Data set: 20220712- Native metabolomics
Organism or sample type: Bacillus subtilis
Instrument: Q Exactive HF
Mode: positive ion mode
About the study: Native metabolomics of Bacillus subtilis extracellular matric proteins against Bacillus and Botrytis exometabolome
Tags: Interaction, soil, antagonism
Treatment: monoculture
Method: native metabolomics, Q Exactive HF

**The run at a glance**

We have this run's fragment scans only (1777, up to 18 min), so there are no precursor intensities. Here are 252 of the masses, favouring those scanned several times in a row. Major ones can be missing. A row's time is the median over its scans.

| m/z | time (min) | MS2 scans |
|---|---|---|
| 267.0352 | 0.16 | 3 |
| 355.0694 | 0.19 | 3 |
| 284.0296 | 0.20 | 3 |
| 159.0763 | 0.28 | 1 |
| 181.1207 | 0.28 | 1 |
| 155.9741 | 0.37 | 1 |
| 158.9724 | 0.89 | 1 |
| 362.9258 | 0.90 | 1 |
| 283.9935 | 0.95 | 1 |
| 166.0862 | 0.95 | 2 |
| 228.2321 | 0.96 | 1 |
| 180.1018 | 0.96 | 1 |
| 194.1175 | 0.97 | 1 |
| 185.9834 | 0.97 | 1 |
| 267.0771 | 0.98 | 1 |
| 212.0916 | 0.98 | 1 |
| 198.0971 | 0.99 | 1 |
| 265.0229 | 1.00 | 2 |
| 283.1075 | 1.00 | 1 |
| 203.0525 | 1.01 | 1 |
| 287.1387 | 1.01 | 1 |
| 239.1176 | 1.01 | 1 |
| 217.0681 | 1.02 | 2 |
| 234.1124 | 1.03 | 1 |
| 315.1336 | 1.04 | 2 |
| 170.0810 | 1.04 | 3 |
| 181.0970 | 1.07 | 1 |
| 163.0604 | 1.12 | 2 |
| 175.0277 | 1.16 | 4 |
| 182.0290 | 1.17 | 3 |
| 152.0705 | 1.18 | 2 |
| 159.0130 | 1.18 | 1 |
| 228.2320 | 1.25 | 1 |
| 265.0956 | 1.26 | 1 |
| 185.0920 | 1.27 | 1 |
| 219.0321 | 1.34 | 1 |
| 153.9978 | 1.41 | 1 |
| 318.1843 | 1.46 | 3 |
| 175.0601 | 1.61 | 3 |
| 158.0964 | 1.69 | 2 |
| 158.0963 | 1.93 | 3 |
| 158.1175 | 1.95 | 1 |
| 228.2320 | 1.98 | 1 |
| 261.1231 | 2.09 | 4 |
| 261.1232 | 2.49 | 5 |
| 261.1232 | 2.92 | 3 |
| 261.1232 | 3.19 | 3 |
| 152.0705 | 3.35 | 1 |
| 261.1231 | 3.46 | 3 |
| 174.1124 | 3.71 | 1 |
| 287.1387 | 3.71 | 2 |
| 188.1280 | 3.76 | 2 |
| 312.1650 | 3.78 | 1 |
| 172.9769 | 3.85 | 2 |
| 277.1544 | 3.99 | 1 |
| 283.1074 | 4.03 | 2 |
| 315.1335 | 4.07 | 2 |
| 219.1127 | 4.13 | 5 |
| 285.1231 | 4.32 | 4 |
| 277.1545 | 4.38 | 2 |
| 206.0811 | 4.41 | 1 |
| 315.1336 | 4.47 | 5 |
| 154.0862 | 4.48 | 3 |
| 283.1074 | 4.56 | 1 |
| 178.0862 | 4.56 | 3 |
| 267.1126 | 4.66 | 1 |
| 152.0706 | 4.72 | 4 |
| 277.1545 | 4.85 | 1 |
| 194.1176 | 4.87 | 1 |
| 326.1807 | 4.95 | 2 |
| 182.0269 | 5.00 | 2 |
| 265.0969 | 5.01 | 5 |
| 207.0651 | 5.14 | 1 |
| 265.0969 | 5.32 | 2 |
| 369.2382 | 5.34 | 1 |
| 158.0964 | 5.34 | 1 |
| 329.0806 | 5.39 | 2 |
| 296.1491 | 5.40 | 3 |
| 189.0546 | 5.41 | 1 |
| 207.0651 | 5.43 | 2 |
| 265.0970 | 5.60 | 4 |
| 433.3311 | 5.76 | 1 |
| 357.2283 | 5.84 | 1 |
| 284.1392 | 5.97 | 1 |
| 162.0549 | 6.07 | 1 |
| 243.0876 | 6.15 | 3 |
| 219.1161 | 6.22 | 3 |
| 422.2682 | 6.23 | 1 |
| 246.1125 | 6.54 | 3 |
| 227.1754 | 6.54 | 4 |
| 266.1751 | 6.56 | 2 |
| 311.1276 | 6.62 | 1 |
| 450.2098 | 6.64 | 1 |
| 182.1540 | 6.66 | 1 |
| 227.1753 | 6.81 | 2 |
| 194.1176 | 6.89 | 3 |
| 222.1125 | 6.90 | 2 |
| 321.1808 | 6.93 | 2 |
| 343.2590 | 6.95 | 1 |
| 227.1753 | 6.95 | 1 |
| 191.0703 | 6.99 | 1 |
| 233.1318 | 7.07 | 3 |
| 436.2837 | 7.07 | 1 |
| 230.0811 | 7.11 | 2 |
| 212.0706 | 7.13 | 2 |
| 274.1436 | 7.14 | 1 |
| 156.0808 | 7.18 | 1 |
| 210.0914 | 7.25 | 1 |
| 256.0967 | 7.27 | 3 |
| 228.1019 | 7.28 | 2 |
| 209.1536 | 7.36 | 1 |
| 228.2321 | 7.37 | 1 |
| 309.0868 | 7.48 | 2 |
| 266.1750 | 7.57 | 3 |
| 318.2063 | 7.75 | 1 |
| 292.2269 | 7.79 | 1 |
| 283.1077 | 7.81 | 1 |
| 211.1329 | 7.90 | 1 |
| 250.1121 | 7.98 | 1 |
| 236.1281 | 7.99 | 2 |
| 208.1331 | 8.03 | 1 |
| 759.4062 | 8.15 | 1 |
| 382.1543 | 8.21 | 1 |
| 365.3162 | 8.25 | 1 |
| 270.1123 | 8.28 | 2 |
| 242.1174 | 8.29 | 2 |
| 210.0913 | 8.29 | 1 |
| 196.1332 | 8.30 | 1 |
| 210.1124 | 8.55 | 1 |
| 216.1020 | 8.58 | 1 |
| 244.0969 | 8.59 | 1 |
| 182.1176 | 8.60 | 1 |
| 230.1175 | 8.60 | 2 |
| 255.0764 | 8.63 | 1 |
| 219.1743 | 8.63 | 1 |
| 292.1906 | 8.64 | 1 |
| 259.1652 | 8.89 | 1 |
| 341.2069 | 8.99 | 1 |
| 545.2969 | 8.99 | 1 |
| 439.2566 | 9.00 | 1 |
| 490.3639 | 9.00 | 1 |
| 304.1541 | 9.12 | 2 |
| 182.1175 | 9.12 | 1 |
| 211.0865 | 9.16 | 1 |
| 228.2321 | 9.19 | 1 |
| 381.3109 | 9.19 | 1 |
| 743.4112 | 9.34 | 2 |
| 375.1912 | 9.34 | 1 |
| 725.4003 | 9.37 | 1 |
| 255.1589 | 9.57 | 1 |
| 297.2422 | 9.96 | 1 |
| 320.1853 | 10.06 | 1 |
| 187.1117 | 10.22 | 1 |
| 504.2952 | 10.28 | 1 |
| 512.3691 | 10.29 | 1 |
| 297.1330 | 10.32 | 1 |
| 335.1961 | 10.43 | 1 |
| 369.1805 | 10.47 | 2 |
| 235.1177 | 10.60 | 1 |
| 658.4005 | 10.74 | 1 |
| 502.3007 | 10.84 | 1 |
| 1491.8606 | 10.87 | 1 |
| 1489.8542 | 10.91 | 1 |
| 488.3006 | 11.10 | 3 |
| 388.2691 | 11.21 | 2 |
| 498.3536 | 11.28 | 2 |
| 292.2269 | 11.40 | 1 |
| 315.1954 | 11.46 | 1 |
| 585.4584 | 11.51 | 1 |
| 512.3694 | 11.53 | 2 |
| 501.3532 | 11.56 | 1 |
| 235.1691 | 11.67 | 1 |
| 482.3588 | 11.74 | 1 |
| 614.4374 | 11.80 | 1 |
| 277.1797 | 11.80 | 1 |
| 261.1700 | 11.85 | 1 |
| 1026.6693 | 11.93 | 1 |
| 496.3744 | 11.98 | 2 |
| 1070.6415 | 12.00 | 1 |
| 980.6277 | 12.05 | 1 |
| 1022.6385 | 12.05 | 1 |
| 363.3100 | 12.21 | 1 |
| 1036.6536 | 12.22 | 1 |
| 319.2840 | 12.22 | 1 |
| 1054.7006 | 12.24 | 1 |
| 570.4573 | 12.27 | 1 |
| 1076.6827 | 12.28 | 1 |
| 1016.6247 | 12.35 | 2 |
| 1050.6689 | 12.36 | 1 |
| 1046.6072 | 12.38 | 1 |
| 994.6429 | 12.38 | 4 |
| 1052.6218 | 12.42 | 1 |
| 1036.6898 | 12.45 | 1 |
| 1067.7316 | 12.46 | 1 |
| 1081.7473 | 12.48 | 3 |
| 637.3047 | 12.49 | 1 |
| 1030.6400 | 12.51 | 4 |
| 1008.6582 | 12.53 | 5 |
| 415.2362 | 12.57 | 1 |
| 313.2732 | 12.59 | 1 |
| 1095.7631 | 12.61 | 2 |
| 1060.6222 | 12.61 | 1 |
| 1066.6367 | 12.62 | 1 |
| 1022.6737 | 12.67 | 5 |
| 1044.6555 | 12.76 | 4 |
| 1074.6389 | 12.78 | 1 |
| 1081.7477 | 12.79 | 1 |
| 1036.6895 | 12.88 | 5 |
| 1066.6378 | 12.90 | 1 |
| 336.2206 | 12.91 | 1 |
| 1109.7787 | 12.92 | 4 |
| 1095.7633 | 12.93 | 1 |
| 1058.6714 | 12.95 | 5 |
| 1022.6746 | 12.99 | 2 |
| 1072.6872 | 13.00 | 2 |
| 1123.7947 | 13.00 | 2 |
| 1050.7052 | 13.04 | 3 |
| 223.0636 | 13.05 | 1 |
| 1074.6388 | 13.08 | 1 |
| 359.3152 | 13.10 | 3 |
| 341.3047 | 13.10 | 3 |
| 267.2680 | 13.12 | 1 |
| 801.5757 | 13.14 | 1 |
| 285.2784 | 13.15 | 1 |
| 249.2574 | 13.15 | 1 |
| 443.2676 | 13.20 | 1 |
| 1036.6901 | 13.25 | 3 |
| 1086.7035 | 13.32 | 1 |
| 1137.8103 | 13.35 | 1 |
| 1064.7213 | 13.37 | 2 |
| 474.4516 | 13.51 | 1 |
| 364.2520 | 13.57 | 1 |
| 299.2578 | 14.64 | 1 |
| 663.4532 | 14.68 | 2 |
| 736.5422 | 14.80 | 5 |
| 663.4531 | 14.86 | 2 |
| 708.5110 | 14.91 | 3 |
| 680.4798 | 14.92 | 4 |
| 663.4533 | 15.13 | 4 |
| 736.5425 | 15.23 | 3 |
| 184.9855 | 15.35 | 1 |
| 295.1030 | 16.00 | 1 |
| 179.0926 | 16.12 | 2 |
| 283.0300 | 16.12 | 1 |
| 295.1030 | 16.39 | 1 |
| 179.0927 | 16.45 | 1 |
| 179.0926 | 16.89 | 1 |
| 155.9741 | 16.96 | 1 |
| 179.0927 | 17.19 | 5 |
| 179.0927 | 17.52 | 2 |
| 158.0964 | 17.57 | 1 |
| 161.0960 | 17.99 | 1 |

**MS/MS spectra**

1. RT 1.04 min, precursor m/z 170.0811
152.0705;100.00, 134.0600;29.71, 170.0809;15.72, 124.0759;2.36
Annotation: pyridoxine, Cc1ncc(CO)c(CO)c1O; C8H11NO3, [M+H]+. No standard was run. Estimated probability 0.91. Likely class: Pyridines and derivatives.
Peaks: 134.0600 C8H8NO+ loss of 2 H2O | 152.0705 C8H10NO2+ loss of H2O | 170.0809 C8H12NO3+ (precursor)
Candidates for C8H11NO3 [M+H]+, with the chance of each: pyridoxine, Cc1ncc(CO)c(CO)c1O, p=0.91 | not listed, p=0.09

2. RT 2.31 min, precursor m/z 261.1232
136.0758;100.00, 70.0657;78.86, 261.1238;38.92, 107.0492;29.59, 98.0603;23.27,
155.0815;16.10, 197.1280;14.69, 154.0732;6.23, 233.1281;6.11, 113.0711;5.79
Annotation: [M+H]+, C14H16N2O3, O=C1C(Cc2ccc(O)cc2)N=C(O)C2CCCN12, cyclo(tyrosyl-prolyl) [level 2]. Belongs to Organic acids and derivatives / Carboxylic acids and derivatives.
Peaks: 70.0657 C4H8N+ pyrrolinium (proline/pyrrolidine immonium) | 98.0603 C5H8NO+ loss of C9H9NO2 | 107.0492 C7H7O+ hydroxybenzyl | 113.0711 C5H9N2O+ loss of C9H8O2 | 136.0758 C8H10NO+ tyrosine immonium | 155.0815 C7H11N2O2+ from *C1N=C(O)C2CCCN2C1=O | 233.1281 C13H17N2O2+ loss of CO | 261.1238 C14H17N2O3+ (precursor)

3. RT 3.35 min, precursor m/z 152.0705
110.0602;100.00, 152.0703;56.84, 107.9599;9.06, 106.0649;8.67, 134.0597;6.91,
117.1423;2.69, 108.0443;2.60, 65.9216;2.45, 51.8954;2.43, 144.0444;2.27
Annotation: [M+H]+ of C8H9NO2; best candidate, uncertain: Acetaminophen, CC(=O)Nc1ccc(O)cc1. Estimated probability 0.68.
Peaks: 106.0649 C7H8N+ loss of CH2O2 | 110.0602 C6H8NO+ loss of C2H2O | 134.0597 C8H8NO+ loss of H2O | 152.0703 C8H10NO2+ (precursor)
Candidates for C8H9NO2 [M+H]+, with the chance of each: Acetaminophen, CC(=O)Nc1ccc(O)cc1, p=0.68 | not listed, p=0.32

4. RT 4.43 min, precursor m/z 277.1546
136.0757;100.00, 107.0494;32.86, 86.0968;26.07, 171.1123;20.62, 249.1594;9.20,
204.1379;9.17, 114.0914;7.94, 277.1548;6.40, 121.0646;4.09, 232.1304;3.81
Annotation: Putatively Cyclo(Tyr-Leu) (C15H20N2O3, [M+H]+): CC(C)CC1NC(=O)C(Cc2ccc(O)cc2)NC1=O No standard was run, so an isomer is possible.
Peaks: 86.0968 C5H12N+ loss of C10H9NO3 | 107.0494 C7H7O+ loss of C8H14N2O2 | 114.0914 C6H12NO+ loss of C9H9NO2 | 121.0646 C8H9O+ loss of C7H12N2O2 | 136.0757 C8H10NO+ loss of C7H11NO2 | 171.1123 C8H15N2O2+ loss of C7H6O | 204.1379 C13H18NO+ loss of C2H3NO2 | 249.1594 C14H21N2O2+ loss of CO | 277.1548 C15H21N2O3+ (precursor)

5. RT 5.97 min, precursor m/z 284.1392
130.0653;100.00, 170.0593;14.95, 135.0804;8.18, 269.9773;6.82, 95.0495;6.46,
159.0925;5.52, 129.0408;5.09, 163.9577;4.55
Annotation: [M+H]+ of C16H17N3O2: cyclo(L-Trp-L-Pro), O=C1NC(Cc2c[nH]c3ccccc23)C(=O)N2CCCC12, or an isomer much like it. Estimated probability 0.94. Likely class: Carboxylic acids and derivatives.
Peaks: 95.0495 C6H7O+ loss of C10H11N3O | 130.0653 C9H8N+ loss of C7H10N2O2 | 135.0804 C9H11O+ loss of C7H7N3O | 159.0925 C10H11N2+ loss of C6H7NO2

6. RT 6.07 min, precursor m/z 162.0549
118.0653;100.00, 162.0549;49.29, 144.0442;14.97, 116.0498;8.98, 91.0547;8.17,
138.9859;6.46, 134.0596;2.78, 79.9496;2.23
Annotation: Neutral formula C9H7NO2 ([M+H]+); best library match Indole-3-carboxylic acid, SMILES O=C(O)c1c[nH]c2ccccc12. Compound class: Indoles and derivatives.
Peaks: 91.0547 C7H7+ loss of C2HNO2 | 116.0498 C8H6N+ loss of CH2O2 | 118.0653 C8H8N+ loss of CO2 | 134.0596 C8H8NO+ loss of CO | 144.0442 C9H6NO+ loss of H2O | 162.0549 C9H8NO2+ (precursor)

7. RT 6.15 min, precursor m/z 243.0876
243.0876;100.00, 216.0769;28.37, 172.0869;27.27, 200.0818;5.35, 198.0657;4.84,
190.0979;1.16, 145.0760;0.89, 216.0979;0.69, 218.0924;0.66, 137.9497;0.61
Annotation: [M+H]+ of lumichrome (C12H10N4O2); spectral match. c1c(C)c(C)cc2nc3nc(O)nc(O)c3nc12. Belongs to Organoheterocyclic compounds > Pteridines and derivatives.
Peaks: 172.0869 C10H10N3+ loss of C2HNO2 | 198.0657 C11H8N3O+ loss of CH3NO | 200.0818 C11H10N3O+ loss of HNCO | 216.0769 C11H10N3O2+ loss of HCN | 243.0876 C12H11N4O2+ (precursor)

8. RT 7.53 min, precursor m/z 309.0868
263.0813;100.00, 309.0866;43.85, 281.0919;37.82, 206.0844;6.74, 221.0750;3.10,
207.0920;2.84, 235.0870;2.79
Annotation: [M+H]+ of C17H12N2O4, probably Flazin, O=C(O)c1cc2c([nH]c3ccccc32)c(-c2ccc(CO)o2)n1. Estimated probability 0.76.
Peaks: 263.0813 C16H11N2O2+ loss of CH2O2 | 281.0919 C16H13N2O3+ loss of CO | 309.0866 C17H13N2O4+ (precursor)
Candidates for C17H12N2O4 [M+H]+, with the chance of each: Flazin, O=C(O)c1cc2c([nH]c3ccccc32)c(-c2ccc(CO)o2)n1, p=0.76 | not listed, p=0.24

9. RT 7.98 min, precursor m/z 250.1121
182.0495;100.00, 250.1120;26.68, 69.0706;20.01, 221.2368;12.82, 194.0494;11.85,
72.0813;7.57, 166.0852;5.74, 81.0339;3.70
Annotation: [M+H]+ of C11H15N5S; best candidate, uncertain: N-(3-methylbut-2-enyl)-2-methylsulfanyl-7H-purin-6-amine, CSc1nc(NCC=C(C)C)c2[nH]cnc2n1. Estimated probability 0.60.
Peaks: 69.0706 C5H9+ loss of C6H7N5S | 72.0813 C4H10N+ loss of C7H6N4S | 182.0495 C6H8N5S+ loss of C5H8 | 194.0494 C7H8N5S+ loss of C4H8 | 250.1120 C11H16N5S+ (precursor)
Candidates for C11H15N5S [M+H]+, with the chance of each: N-(3-methylbut-2-enyl)-2-methylsulfanyl-7H-purin-6-amine, CSc1nc(NCC=C(C)C)c2[nH]cnc2n1, p=0.60 | not listed, p=0.40

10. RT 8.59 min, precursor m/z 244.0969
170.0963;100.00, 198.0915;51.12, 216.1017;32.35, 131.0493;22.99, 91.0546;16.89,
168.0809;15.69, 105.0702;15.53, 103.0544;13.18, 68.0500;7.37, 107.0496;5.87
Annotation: [M+H]+ of C14H13NO3, probably 2-(2-formylpyrrol-1-yl)-3-phenylpropanoic acid, O=Cc1cccn1C(Cc1ccccc1)C(=O)O. Estimated probability 0.70.
Peaks: 68.0500 C4H6N+ loss of C10H8O3 | 91.0546 C7H7+ benzyl/tropylium | 103.0544 C8H7+ loss of C6H7NO3 | 105.0702 C8H9+ loss of C6H5NO3 | 107.0496 C7H7O+ loss of C7H7NO2 | 131.0493 C9H7O+ loss of C5H7NO2 | 168.0809 C12H10N+ loss of C2H4O3 | 170.0963 C12H12N+ loss of C2H2O3 | 198.0915 C13H12NO+ loss of CH2O2 | 216.1017 C13H14NO2+ loss of CO
Candidates for C14H13NO3 [M+H]+, with the chance of each: 2-(2-formylpyrrol-1-yl)-3-phenylpropanoic acid, O=Cc1cccn1C(Cc1ccccc1)C(=O)O, p=0.70 | O=C(O)C1=CCC2C(Cc3ccccc3)C(=O)N12, p=0.04 | not listed, p=0.26

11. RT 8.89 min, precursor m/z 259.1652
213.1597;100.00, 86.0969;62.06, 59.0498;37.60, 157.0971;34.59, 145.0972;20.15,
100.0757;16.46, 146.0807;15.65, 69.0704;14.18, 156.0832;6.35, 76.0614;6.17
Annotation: [M+H]+ of C12H22N2O4; a weak lead is CC(C)CC(=NO)C(=O)NC(CC(C)C)C(=O)O or something close to it. Estimated probability 0.59. Likely class: Carboxylic acids and derivatives.
Peaks: 59.0498 C3H7O+ | 69.0704 C5H9+ loss of C7H14N2O4 | 86.0969 C5H12N+ loss of C7H11NO4 | 100.0757 C5H10NO+ loss of C7H13NO3 | 145.0972 C6H13N2O2+ loss of C6H10O2 | 146.0807 C6H12NO3+ loss of C6H11NO | 157.0971 C7H13N2O2+ loss of C5H10O2 | 213.1597 C11H21N2O2+ loss of CH2O2

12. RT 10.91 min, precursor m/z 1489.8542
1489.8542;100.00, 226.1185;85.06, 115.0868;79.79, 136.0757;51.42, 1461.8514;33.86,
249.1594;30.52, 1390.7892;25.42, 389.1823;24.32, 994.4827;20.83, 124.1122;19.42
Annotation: [M+H]+ of C75H116N12O19; a weak lead is SNA-60-367-23, CCC(C)C1NC(=O)C(Cc2ccc(O)cc2)NC(=O)C(CCC(N)=O)NC(=O)C2CCCN2C(=O)C(C(C)C)NC(=O)C(CCC(=O)O)NC(=O)C(C(C)O)NC(=O)C(NC(=O)C(CCCN)NC(=O)C(CCC(=O)O)NC(=O)CCCCCCCCCCCCCC(C)C)Cc2ccc(cc2)OC1=O or something close to it. Estimated probability 0.52.
Peaks: 115.0868 C5H11N2O+ | 124.1122 C8H14N+ | 136.0757 C8H10NO+ | 226.1185 C10H16N3O3+ | 249.1594 C14H21N2O2+ | 1390.7892 C70H108N11O18+ loss of C5H9NO | 1489.8542 C75H117N12O19+ (precursor)
Candidates for C75H116N12O19 [M+H]+, with the chance of each: SNA-60-367-23, CCC(C)C1NC(=O)C(Cc2ccc(O)cc2)NC(=O)C(CCC(N)=O)NC(=O)C2CCCN2C(=O)C(C(C)C)NC(=O)C(CCC(=O)O)NC(=O)C(C(C)O)NC(=O)C(NC(=O)C(CCCN)NC(=O)C(CCC(=O)O)NC(=O)CCCCCCCCCCCCCC(C)C)Cc2ccc(cc2)OC1=O, p=0.23 | SNA-60-367-21, CCC(C)CCCCCCCCCCCCC(=O)NC(CCC(=O)O)C(=O)NC(CCCN)C(=O)NC1Cc2ccc(cc2)OC(=O)C(C(C)CC)NC(=O)C(Cc2ccc(O)cc2)NC(=O)C(CCC(N)=O)NC(=O)C2CCCN2C(=O)C(C(C)C)NC(=O)C(CCC(=O)O)NC(=O)C(C(C)O)NC1=O, p=0.15 | not listed, p=0.62

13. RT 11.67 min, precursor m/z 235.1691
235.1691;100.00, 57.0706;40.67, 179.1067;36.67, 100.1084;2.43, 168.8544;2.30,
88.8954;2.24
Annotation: [M+H]+ of C15H22O2; a weak lead is 3,5-Ditert-butyl-4-hydroxybenzaldehyde, CC(C)(C)c1cc(C=O)cc(C(C)(C)C)c1O or something close to it. Estimated probability 0.52.
Peaks: 57.0706 C4H9+ loss of C11H14O2 | 179.1067 C11H15O2+ loss of C4H8 | 235.1691 C15H23O2+ (precursor)
Candidates for C15H22O2 [M+H]+, with the chance of each: 3,5-Ditert-butyl-4-hydroxybenzaldehyde, CC(C)(C)c1cc(C=O)cc(C(C)(C)C)c1O, p=0.48 | 3,5-Di-tert-butylsalicylaldehyde, CC(C)(C)c1cc(C=O)c(O)c(C(C)(C)C)c1, p=0.10 | 2-methylpropyl 4-tert-butylbenzoate, CC(C)COC(=O)c1ccc(C(C)(C)C)cc1, p=0.04 | not listed, p=0.38

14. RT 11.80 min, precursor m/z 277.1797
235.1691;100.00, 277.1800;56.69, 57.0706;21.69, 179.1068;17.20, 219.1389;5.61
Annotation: [M+H]+ of C17H24O3; a weak lead is (2,6-ditert-butyl-4-formylphenyl) acetate, CC(=O)Oc1c(C(C)(C)C)cc(C=O)cc1C(C)(C)C or something close to it. Estimated probability 0.51.
Peaks: 57.0706 C4H9+ | 179.1068 C11H15O2+ loss of C6H10O | 219.1389 C14H19O2+ loss of C3H6O | 235.1691 C15H23O2+ loss of C2H2O | 277.1800 C17H25O3+ (precursor)
Candidates for C17H24O3 [M+H]+, with the chance of each: (2,6-ditert-butyl-4-formylphenyl) acetate, CC(=O)Oc1c(C(C)(C)C)cc(C=O)cc1C(C)(C)C, p=0.38 | (2,4-ditert-butyl-6-formylphenyl) acetate, CC(=O)Oc1c(C=O)cc(C(C)(C)C)cc1C(C)(C)C, p=0.05 | (3,6-ditert-butyl-2-formylphenyl) acetate, CC(=O)Oc1c(C(C)(C)C)ccc(C(C)(C)C)c1C=O, p=0.03 | CC(=O)OC=C1C=C(C(C)(C)C)C(=O)C(C(C)(C)C)=C1, p=0.03 | not listed, p=0.51

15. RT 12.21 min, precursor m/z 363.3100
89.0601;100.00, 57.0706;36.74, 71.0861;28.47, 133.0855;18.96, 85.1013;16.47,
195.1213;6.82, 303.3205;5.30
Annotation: [M+H]+ of C20H42O5; probably 3,6,9,12-Tetraoxatetracosan-1-ol, CCCCCCCCCCCCOCCOCCOCCOCCO or a near isomer. Estimated probability 0.90.
Peaks: 57.0706 C4H9+ | 71.0861 C5H11+ | 85.1013 C6H13+

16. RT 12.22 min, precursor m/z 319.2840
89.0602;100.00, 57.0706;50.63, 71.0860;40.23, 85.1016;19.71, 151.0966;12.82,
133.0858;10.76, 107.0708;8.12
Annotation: [M+H]+ of Triethylene Glycol Monododecyl Ether (C18H38O4); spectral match. CCCCCCCCCCCCOCCOCCOCCO Chain, branch and double-bond positions are not determined.
Peaks: 57.0706 C4H9+ | 71.0860 C5H11+ | 85.1016 C6H13+ | 107.0708 C4H11O3+ | 151.0966 C6H15O4+ loss of C12H24

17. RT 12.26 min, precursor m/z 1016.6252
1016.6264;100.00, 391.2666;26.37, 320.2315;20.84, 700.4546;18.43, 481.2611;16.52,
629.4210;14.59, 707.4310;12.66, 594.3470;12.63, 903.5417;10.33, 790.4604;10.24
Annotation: [M+Na]+ of C50H87N7O13; a weak lead is Lipopeptide NO, CC(C)CCCCCCC1CC(=O)NC(CCC(=O)O)C(=O)NC(CC(C)C)C(=O)NC(CC(C)C)C(=O)NC(C(C)C)C(=O)NC(CC(=O)O)C(=O)NC(CC(C)C)C(=O)NC(CC(C)C)C(=O)O1 or something close to it. Estimated probability 0.53. Likely class: Peptidomimetics.
Peaks: 320.2315 C16H31N3NaO2+ | 391.2666 C16H35N6O5+ | 903.5417 C44H76N6NaO12+ loss of C6H11NO | 1016.6264 C50H87N7NaO13+ (precursor)
Candidates for C50H87N7O13 [M+Na]+, with the chance of each: Lipopeptide NO, CC(C)CCCCCCC1CC(=O)NC(CCC(=O)O)C(=O)NC(CC(C)C)C(=O)NC(CC(C)C)C(=O)NC(C(C)C)C(=O)NC(CC(=O)O)C(=O)NC(CC(C)C)C(=O)NC(CC(C)C)C(=O)O1, p=0.16 | CCCCCCCCCC1CC(=O)NC(CCC(=O)O)C(=O)NC(CC(C)C)C(=O)NC(CC(C)C)C(=O)NC(C(C)C)C(=O)NC(CC(=O)O)C(=O)NC(CC(C)C)C(=O)NC(CC(C)C)C(=O)O1, p=0.09 | CCC(C)C1NC(=O)C(CC(C)C)NC(=O)C(CC(=O)O)NC(=O)C(C(C)C)NC(=O)C(CC(C)C)NC(=O)C(CC(C)C)NC(=O)C(CCC(=O)O)NC(=O)CC(CCCCCCC(C)C)OC1=O (in silico), p=0.03 | not listed, p=0.72

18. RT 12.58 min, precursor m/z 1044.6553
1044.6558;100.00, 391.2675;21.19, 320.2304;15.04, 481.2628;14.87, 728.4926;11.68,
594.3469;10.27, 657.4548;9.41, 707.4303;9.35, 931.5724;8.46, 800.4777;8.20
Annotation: [M+Na]+, C52H91N7O13, CC(C)CCCCCCCCC1CC(=O)NC(CCC(=O)O)C(=O)NC(CC(C)C)C(=O)NC(CC(C)C)C(=O)NC(C(C)C)C(=O)NC(CC(=O)O)C(=O)NC(CC(C)C)C(=O)NC(CC(C)C)C(=O)O1, Surfactin B [level 2] Chain isomers are possible.
Peaks: 931.5724 C46H80N6NaO12+ loss of C6H11NO | 1044.6558 C52H91N7NaO13+ (precursor)

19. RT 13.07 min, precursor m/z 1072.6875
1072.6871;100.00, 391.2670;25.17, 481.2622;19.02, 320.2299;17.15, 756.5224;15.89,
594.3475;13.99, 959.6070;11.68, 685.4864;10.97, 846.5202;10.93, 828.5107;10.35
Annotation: [M+Na]+ of C54H95N7O13: Surfactin D, CC(C)CCCCCCCCCCC1CC(=O)NC(CCC(=O)O)C(=O)NC(CC(C)C)C(=O)NC(CC(C)C)C(=O)NC(C(C)C)C(=O)NC(CC(=O)O)C(=O)NC(CC(C)C)C(=O)NC(CC(C)C)C(=O)O1, or an isomer much like it. Estimated probability 0.93. Likely class: Peptidomimetics.
Peaks: 320.2299 C13H30N5O4+ | 391.2670 C16H35N6O5+ | 1072.6871 C54H95N7NaO13+ (precursor)
Candidates for C54H95N7O13 [M+Na]+, with the chance of each: Surfactin D, CC(C)CCCCCCCCCCC1CC(=O)NC(CCC(=O)O)C(=O)NC(CC(C)C)C(=O)NC(CC(C)C)C(=O)NC(C(C)C)C(=O)NC(CC(=O)O)C(=O)NC(CC(C)C)C(=O)NC(CC(C)C)C(=O)O1, p=0.35 | CCC(C)CCCCCCCCC1CC(=O)NC(CCC(=O)OC)C(=O)NC(CC(C)C)C(=O)NC(CC(C)C)C(=O)NC(C(C)C)C(=O)NC(CC(=O)O)C(=O)NC(CC(C)C)C(=O)NC(CC(C)C)C(=O)O1, p=0.09 | CCCC1NC(=O)C(CCC(=O)O)NC(=O)CC(CCCCCCCCCCCC(C)C)OC(=O)C(C(C)C)NC(=O)C(CC(C)C)NC(=O)C(CC(=O)O)NC(=O)C(CC(C)C)NC(=O)C(CC(C)C)NC1=O, p=0.07 | CCC(C)C1NC(=O)C(CC(C)C)NC(=O)C(CC(=O)O)NC(=O)C(C(C)C)NC(=O)C(CC(C)C)NC(=O)C(CC(C)C)NC(=O)C(CCC(=O)O)NC(=O)CC(CCCCCCCCCCC(C)C)OC1=O (in silico), p=0.04 | CCC(C)CCCCCCCCC1CC(=O)NC(CCC(=O)OC)C(=O)NC(CC(C)C)C(=O)NC(CC(C)C)C(=O)NC(C(C)C)C(=O)NC(CC(=O)O)C(=O)NC(CC(C)C)C(=O)NC(C(C)CC)C(=O)O1, p=0.04 | not listed, p=0.41

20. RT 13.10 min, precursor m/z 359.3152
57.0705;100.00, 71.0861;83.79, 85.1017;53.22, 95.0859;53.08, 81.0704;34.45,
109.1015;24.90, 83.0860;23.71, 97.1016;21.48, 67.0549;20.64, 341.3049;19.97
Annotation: Lipid MG 18:0 (C21H42O4, [M+H]+), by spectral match. Belongs to monoacylglycerol.
Peaks: 57.0705 C4H9+ | 67.0549 C5H7+ | 71.0861 C5H11+ | 81.0704 C6H9+ | 83.0860 C6H11+ | 85.1017 C6H13+ | 95.0859 C7H11+ | 97.1016 C7H13+ | 109.1015 C8H13+ | 341.3049 C21H41O3+ loss of H2O

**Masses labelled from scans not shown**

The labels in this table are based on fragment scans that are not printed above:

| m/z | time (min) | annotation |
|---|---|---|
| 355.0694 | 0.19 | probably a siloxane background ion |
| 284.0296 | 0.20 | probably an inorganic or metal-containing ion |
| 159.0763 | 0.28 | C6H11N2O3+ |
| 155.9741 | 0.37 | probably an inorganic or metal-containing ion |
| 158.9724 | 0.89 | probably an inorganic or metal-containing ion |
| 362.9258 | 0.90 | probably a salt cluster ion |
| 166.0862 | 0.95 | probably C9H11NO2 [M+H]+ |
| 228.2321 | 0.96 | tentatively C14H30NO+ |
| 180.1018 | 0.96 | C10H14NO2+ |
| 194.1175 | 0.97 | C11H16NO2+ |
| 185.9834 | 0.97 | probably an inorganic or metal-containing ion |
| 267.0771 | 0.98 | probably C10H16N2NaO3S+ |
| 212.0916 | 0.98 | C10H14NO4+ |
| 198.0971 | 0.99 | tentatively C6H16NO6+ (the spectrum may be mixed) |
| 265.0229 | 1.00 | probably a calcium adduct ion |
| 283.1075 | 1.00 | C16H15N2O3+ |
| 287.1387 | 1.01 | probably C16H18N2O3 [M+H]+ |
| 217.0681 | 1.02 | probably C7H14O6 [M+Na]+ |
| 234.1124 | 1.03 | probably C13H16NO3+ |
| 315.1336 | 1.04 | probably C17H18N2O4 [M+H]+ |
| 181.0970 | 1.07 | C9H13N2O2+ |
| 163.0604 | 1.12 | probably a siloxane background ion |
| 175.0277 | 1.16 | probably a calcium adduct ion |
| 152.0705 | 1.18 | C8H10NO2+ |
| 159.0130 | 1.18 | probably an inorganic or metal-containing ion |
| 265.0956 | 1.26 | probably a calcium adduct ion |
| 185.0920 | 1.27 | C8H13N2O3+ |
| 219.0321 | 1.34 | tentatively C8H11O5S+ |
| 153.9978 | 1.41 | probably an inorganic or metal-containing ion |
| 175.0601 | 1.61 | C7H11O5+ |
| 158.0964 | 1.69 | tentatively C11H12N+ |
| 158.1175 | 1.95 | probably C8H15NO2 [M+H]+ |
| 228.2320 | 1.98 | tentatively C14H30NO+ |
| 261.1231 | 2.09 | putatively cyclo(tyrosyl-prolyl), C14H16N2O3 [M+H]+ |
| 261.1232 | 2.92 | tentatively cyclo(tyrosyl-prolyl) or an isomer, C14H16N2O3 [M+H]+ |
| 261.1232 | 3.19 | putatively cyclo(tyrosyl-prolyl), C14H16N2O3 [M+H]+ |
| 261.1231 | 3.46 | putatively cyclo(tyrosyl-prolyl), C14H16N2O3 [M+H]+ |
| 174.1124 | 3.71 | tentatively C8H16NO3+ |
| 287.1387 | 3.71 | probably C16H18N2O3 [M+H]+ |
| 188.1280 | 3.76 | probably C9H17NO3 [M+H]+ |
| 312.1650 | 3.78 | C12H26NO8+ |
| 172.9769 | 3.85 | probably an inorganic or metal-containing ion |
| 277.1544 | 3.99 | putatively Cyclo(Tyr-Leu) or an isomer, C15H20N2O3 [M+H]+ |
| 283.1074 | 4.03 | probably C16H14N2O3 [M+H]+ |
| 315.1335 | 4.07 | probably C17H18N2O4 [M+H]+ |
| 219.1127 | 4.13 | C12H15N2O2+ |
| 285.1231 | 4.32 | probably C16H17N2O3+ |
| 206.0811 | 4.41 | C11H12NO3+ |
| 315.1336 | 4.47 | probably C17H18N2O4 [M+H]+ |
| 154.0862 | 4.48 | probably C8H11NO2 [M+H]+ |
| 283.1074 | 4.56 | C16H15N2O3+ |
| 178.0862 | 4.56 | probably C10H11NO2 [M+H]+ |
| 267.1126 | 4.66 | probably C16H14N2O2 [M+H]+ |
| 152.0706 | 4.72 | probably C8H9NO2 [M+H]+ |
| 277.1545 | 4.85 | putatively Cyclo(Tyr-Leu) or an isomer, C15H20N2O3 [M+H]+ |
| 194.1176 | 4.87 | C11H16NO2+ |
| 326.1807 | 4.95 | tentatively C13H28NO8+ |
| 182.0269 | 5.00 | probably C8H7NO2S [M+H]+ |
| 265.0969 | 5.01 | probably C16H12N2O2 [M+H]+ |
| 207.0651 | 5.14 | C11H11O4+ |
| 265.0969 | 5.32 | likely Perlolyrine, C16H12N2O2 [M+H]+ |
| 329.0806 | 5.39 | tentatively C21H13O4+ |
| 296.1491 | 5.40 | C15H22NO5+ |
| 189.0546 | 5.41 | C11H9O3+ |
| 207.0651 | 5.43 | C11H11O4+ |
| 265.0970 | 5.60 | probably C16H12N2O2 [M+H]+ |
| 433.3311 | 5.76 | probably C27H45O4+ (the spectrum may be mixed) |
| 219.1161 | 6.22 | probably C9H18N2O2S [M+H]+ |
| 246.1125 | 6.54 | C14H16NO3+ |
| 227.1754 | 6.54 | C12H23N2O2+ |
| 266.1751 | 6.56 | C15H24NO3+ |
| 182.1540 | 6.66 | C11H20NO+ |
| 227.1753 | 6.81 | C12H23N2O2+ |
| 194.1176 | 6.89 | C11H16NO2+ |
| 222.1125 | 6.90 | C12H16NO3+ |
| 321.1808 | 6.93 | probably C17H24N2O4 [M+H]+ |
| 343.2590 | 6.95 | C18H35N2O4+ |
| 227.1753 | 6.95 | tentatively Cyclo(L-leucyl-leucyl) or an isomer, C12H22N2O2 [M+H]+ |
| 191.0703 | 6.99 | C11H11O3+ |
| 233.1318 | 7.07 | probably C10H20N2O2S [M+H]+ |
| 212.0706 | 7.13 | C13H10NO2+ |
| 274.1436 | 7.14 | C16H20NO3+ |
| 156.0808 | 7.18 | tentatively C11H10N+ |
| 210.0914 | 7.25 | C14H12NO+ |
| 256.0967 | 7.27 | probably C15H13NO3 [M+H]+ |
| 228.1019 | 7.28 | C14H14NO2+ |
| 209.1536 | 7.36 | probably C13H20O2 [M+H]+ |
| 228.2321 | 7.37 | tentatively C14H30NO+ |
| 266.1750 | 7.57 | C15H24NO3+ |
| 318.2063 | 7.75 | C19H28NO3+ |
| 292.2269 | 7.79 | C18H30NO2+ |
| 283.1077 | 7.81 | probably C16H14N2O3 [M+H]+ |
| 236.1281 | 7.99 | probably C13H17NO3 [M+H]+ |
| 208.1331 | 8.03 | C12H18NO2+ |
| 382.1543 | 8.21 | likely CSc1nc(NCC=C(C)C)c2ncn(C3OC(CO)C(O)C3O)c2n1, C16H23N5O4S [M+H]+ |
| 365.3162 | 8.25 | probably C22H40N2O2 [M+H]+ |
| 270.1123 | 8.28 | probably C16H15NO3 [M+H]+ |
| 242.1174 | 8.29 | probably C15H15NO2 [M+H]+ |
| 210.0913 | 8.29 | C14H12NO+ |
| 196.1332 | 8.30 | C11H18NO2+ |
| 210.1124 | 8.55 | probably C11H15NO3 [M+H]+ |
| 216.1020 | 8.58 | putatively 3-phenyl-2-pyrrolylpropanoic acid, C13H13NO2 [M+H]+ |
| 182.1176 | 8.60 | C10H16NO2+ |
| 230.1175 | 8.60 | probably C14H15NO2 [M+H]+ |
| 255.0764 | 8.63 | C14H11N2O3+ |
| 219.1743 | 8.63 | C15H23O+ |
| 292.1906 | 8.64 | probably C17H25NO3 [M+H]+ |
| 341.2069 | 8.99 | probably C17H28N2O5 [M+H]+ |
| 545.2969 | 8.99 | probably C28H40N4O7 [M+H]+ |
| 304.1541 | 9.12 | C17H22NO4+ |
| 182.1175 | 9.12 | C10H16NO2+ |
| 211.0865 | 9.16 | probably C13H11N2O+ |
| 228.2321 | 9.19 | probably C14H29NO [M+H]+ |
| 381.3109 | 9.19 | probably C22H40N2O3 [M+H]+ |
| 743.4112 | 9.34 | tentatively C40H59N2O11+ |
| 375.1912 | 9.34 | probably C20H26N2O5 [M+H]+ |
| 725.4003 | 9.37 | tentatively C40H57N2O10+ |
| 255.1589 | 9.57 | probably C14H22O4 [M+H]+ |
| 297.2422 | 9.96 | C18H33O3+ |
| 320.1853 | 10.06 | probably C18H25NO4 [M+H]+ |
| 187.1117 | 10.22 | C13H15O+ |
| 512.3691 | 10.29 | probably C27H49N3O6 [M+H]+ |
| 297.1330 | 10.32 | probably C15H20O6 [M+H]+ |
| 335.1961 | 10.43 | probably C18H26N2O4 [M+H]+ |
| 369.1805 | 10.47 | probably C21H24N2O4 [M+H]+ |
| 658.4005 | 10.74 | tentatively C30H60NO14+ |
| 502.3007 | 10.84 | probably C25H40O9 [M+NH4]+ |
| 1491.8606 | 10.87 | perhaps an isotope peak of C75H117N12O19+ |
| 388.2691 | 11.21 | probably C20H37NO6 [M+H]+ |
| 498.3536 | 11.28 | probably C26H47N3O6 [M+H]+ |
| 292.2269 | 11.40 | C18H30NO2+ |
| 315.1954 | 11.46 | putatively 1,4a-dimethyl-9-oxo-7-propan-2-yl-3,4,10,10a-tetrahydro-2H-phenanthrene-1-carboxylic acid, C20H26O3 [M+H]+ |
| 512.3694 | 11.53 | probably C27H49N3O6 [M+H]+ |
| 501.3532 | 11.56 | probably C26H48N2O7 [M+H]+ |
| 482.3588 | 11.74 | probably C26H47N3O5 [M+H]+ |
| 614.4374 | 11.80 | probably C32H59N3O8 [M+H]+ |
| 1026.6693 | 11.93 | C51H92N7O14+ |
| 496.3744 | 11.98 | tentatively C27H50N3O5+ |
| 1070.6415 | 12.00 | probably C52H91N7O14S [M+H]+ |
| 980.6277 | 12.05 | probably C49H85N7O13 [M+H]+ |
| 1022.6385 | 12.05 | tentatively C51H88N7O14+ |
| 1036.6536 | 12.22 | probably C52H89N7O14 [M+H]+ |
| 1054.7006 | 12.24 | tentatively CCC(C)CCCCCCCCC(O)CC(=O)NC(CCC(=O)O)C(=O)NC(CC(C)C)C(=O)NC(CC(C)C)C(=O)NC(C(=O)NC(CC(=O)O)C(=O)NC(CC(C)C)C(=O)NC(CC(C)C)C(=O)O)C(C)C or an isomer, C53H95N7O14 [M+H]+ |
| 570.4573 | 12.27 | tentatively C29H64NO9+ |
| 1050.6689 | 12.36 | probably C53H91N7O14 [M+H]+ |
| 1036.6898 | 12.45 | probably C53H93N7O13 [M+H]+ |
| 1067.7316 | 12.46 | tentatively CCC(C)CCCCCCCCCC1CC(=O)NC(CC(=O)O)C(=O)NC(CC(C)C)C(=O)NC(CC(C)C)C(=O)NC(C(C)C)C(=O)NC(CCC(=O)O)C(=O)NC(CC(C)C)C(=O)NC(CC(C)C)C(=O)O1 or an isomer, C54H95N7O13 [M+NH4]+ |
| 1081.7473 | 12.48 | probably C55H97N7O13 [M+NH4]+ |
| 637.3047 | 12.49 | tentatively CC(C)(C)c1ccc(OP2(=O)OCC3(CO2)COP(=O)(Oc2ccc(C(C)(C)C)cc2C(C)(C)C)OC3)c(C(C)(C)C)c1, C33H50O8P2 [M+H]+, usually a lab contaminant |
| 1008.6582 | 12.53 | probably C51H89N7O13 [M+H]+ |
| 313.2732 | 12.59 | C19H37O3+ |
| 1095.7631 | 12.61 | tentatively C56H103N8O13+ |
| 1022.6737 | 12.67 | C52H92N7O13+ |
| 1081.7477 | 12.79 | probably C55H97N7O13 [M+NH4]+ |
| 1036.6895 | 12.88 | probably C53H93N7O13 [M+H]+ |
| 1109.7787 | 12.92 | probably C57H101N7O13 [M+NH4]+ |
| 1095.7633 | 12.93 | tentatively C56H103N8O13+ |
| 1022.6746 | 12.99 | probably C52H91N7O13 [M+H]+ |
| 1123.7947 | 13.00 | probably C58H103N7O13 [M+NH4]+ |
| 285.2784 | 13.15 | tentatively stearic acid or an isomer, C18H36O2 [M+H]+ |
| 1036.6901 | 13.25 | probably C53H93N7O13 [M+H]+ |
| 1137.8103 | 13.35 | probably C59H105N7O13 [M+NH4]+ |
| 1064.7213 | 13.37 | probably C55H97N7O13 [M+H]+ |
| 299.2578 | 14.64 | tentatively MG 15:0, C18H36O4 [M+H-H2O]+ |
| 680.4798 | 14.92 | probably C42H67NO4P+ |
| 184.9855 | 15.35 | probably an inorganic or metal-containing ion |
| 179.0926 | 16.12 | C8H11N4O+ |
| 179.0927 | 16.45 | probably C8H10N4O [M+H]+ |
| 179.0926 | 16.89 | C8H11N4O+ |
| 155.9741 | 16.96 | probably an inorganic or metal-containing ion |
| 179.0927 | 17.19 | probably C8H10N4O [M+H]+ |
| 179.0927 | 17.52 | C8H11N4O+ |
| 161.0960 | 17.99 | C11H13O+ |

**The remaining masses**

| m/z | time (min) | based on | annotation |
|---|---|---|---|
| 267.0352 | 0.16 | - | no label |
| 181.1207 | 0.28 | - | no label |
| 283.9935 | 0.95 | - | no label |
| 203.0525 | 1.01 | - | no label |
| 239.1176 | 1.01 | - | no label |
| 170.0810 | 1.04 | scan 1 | pyridoxine, C8H11NO3 [M+H]+ |
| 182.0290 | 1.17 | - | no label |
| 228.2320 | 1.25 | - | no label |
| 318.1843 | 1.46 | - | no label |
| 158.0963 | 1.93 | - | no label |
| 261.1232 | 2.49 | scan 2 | putatively cyclo(tyrosyl-prolyl), C14H16N2O3 [M+H]+ |
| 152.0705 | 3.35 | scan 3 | tentatively Acetaminophen, C8H9NO2 [M+H]+ |
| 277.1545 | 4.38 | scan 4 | putatively Cyclo(Tyr-Leu) or an isomer, C15H20N2O3 [M+H]+ |
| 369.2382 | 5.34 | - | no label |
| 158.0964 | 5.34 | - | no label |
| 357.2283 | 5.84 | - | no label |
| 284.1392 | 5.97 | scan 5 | cyclo(L-Trp-L-Pro) or an isomer, C16H17N3O2 [M+H]+ |
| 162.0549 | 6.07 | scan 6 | putatively Indole-3-carboxylic acid, C9H7NO2 [M+H]+ |
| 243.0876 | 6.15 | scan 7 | putatively lumichrome, C12H10N4O2 [M+H]+ |
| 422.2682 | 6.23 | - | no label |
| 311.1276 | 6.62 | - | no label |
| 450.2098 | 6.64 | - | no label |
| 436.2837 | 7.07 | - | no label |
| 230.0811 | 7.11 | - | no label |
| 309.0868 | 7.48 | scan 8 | likely Flazin, C17H12N2O4 [M+H]+ |
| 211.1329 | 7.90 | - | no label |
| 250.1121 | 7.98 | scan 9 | tentatively N-(3-methylbut-2-enyl)-2-methylsulfanyl-7H-purin-6-amine, C11H15N5S [M+H]+ |
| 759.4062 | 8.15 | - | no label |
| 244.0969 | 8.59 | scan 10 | likely 2-(2-formylpyrrol-1-yl)-3-phenylpropanoic acid, C14H13NO3 [M+H]+ |
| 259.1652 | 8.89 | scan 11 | tentatively CC(C)CC(=NO)C(=O)NC(CC(C)C)C(=O)O or an isomer, C12H22N2O4 [M+H]+ |
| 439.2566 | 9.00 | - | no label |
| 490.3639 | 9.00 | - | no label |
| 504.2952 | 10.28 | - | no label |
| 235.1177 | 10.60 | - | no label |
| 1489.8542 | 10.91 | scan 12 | tentatively SNA-60-367-23 or an isomer, C75H116N12O19 [M+H]+ |
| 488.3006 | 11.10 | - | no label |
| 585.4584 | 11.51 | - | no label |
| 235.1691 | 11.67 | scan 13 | tentatively 3,5-Ditert-butyl-4-hydroxybenzaldehyde or an isomer, C15H22O2 [M+H]+, usually a lab contaminant |
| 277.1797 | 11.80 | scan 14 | tentatively (2,6-ditert-butyl-4-formylphenyl) acetate or an isomer, C17H24O3 [M+H]+, usually a lab contaminant |
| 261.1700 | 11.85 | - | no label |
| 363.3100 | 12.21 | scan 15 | likely 3,6,9,12-Tetraoxatetracosan-1-ol or an isomer, C20H42O5 [M+H]+, usually a lab contaminant |
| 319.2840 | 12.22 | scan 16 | putatively Triethylene Glycol Monododecyl Ether or an isomer, C18H38O4 [M+H]+, usually a lab contaminant |
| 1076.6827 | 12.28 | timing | probably [M+Na]+ of the molecule that gives 1054.7006 (C53H95N7O14) |
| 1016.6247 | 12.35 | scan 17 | tentatively Lipopeptide NO or an isomer, C50H87N7O13 [M+Na]+ |
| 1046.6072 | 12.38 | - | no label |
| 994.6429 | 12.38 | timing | probably [M+H]+ of the molecule that gives 1016.6247 (tentatively Lipopeptide NO or an isomer) |
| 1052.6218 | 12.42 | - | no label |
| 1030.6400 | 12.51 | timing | probably [M+Na]+ of the molecule that gives 1008.6582 (C51H89N7O13) |
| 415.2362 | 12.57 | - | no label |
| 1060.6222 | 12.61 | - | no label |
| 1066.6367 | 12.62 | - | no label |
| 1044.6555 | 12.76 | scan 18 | putatively Surfactin B or an isomer, C52H91N7O13 [M+Na]+ |
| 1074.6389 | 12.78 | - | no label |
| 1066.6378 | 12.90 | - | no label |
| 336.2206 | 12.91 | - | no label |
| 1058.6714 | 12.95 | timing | probably [M+Na]+ of the molecule that gives 1036.6895 (C53H93N7O13) |
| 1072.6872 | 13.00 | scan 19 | Surfactin D or an isomer, C54H95N7O13 [M+Na]+ |
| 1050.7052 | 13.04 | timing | probably [M+H]+ of the molecule that gives 1072.6872 (Surfactin D or an isomer) |
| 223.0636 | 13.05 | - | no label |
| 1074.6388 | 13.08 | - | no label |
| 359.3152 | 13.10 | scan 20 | putatively MG 18:0, C21H42O4 [M+H]+ |
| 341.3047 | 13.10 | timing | probably [M+H-H2O]+ of the molecule that gives 359.3152 (putatively MG 18:0) |
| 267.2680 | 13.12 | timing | probably [M+H-H2O]+ of the molecule that gives 285.2784 (tentatively stearic acid or an isomer) |
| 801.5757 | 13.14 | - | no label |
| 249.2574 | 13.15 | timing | probably [M+H-2H2O]+ of the molecule that gives 285.2784 (tentatively stearic acid or an isomer) |
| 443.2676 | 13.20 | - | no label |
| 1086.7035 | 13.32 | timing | probably [M+Na]+ of the molecule that gives 1064.7213 (C55H97N7O13) |
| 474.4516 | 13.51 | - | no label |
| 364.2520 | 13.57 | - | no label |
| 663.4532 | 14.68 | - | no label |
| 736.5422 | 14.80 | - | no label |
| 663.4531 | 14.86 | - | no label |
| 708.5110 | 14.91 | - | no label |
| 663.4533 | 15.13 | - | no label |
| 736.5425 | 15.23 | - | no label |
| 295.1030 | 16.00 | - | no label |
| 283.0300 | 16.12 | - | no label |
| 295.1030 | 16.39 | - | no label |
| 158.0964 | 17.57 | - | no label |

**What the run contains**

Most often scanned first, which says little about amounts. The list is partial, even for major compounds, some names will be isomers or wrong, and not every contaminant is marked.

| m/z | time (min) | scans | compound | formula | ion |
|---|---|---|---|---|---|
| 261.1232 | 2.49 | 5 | putatively cyclo(tyrosyl-prolyl) | C14H16N2O3 | [M+H]+ |
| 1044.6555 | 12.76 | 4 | putatively Surfactin B or an isomer | C52H91N7O13 | [M+Na]+ |
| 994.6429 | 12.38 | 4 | tentatively Lipopeptide NO or an isomer | C50H87N7O13 | probably [M+H]+ |
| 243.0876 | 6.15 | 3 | putatively lumichrome | C12H10N4O2 | [M+H]+ |
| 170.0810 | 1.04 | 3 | pyridoxine | C8H11NO3 | [M+H]+ |
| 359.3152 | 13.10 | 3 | putatively MG 18:0 | C21H42O4 | [M+H]+ |
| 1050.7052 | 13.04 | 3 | Surfactin D or an isomer | C54H95N7O13 | probably [M+H]+ |
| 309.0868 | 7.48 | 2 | likely Flazin | C17H12N2O4 | [M+H]+ |
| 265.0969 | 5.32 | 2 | likely Perlolyrine | C16H12N2O2 | [M+H]+ |
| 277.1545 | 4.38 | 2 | putatively Cyclo(Tyr-Leu) or an isomer | C15H20N2O3 | [M+H]+ |
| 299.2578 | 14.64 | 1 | tentatively MG 15:0 | C18H36O4 | [M+H-H2O]+ |
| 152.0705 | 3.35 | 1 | tentatively Acetaminophen | C8H9NO2 | [M+H]+ |
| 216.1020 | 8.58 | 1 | putatively 3-phenyl-2-pyrrolylpropanoic acid | C13H13NO2 | [M+H]+ |
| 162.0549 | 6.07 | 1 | putatively Indole-3-carboxylic acid | C9H7NO2 | [M+H]+ |
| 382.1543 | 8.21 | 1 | likely CSc1nc(NCC=C(C)C)c2ncn(C3OC(CO)C(O)C3O)c2n1 | C16H23N5O4S | [M+H]+ |
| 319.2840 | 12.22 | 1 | putatively Triethylene Glycol Monododecyl Ether or an isomer, usually a lab contaminant | C18H38O4 | [M+H]+ |
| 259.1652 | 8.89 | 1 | tentatively CC(C)CC(=NO)C(=O)NC(CC(C)C)C(=O)O or an isomer | C12H22N2O4 | [M+H]+ |
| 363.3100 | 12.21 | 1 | likely 3,6,9,12-Tetraoxatetracosan-1-ol or an isomer, usually a lab contaminant | C20H42O5 | [M+H]+ |
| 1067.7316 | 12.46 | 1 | tentatively CCC(C)CCCCCCCCCC1CC(=O)NC(CC(=O)O)C(=O)NC(CC(C)C)C(=O)NC(CC(C)C)C(=O)NC(C(C)C)C(=O)NC(CCC(=O)O)C(=O)NC(CC(C)C)C(=O)NC(CC(C)C)C(=O)O1 or an isomer | C54H95N7O13 | [M+NH4]+ |
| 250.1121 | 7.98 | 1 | tentatively N-(3-methylbut-2-enyl)-2-methylsulfanyl-7H-purin-6-amine | C11H15N5S | [M+H]+ |
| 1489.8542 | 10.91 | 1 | tentatively SNA-60-367-23 or an isomer | C75H116N12O19 | [M+H]+ |
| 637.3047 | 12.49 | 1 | tentatively CC(C)(C)c1ccc(OP2(=O)OCC3(CO2)COP(=O)(Oc2ccc(C(C)(C)C)cc2C(C)(C)C)OC3)c(C(C)(C)C)c1, usually a lab contaminant | C33H50O8P2 | [M+H]+ |
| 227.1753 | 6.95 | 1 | tentatively Cyclo(L-leucyl-leucyl) or an isomer | C12H22N2O2 | [M+H]+ |
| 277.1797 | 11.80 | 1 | tentatively (2,6-ditert-butyl-4-formylphenyl) acetate or an isomer, usually a lab contaminant | C17H24O3 | [M+H]+ |
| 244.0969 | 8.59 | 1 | likely 2-(2-formylpyrrol-1-yl)-3-phenylpropanoic acid | C14H13NO3 | [M+H]+ |
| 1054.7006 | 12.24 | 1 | tentatively CCC(C)CCCCCCCCC(O)CC(=O)NC(CCC(=O)O)C(=O)NC(CC(C)C)C(=O)NC(CC(C)C)C(=O)NC(C(=O)NC(CC(=O)O)C(=O)NC(CC(C)C)C(=O)NC(CC(C)C)C(=O)O)C(C)C or an isomer | C53H95N7O14 | [M+H]+ |
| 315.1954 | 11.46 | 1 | putatively 1,4a-dimethyl-9-oxo-7-propan-2-yl-3,4,10,10a-tetrahydro-2H-phenanthrene-1-carboxylic acid | C20H26O3 | [M+H]+ |
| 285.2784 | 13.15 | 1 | tentatively stearic acid or an isomer | C18H36O2 | [M+H]+ |
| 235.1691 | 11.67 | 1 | tentatively 3,5-Ditert-butyl-4-hydroxybenzaldehyde or an isomer, usually a lab contaminant | C15H22O2 | [M+H]+ |
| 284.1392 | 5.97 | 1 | cyclo(L-Trp-L-Pro) or an isomer | C16H17N3O2 | [M+H]+ |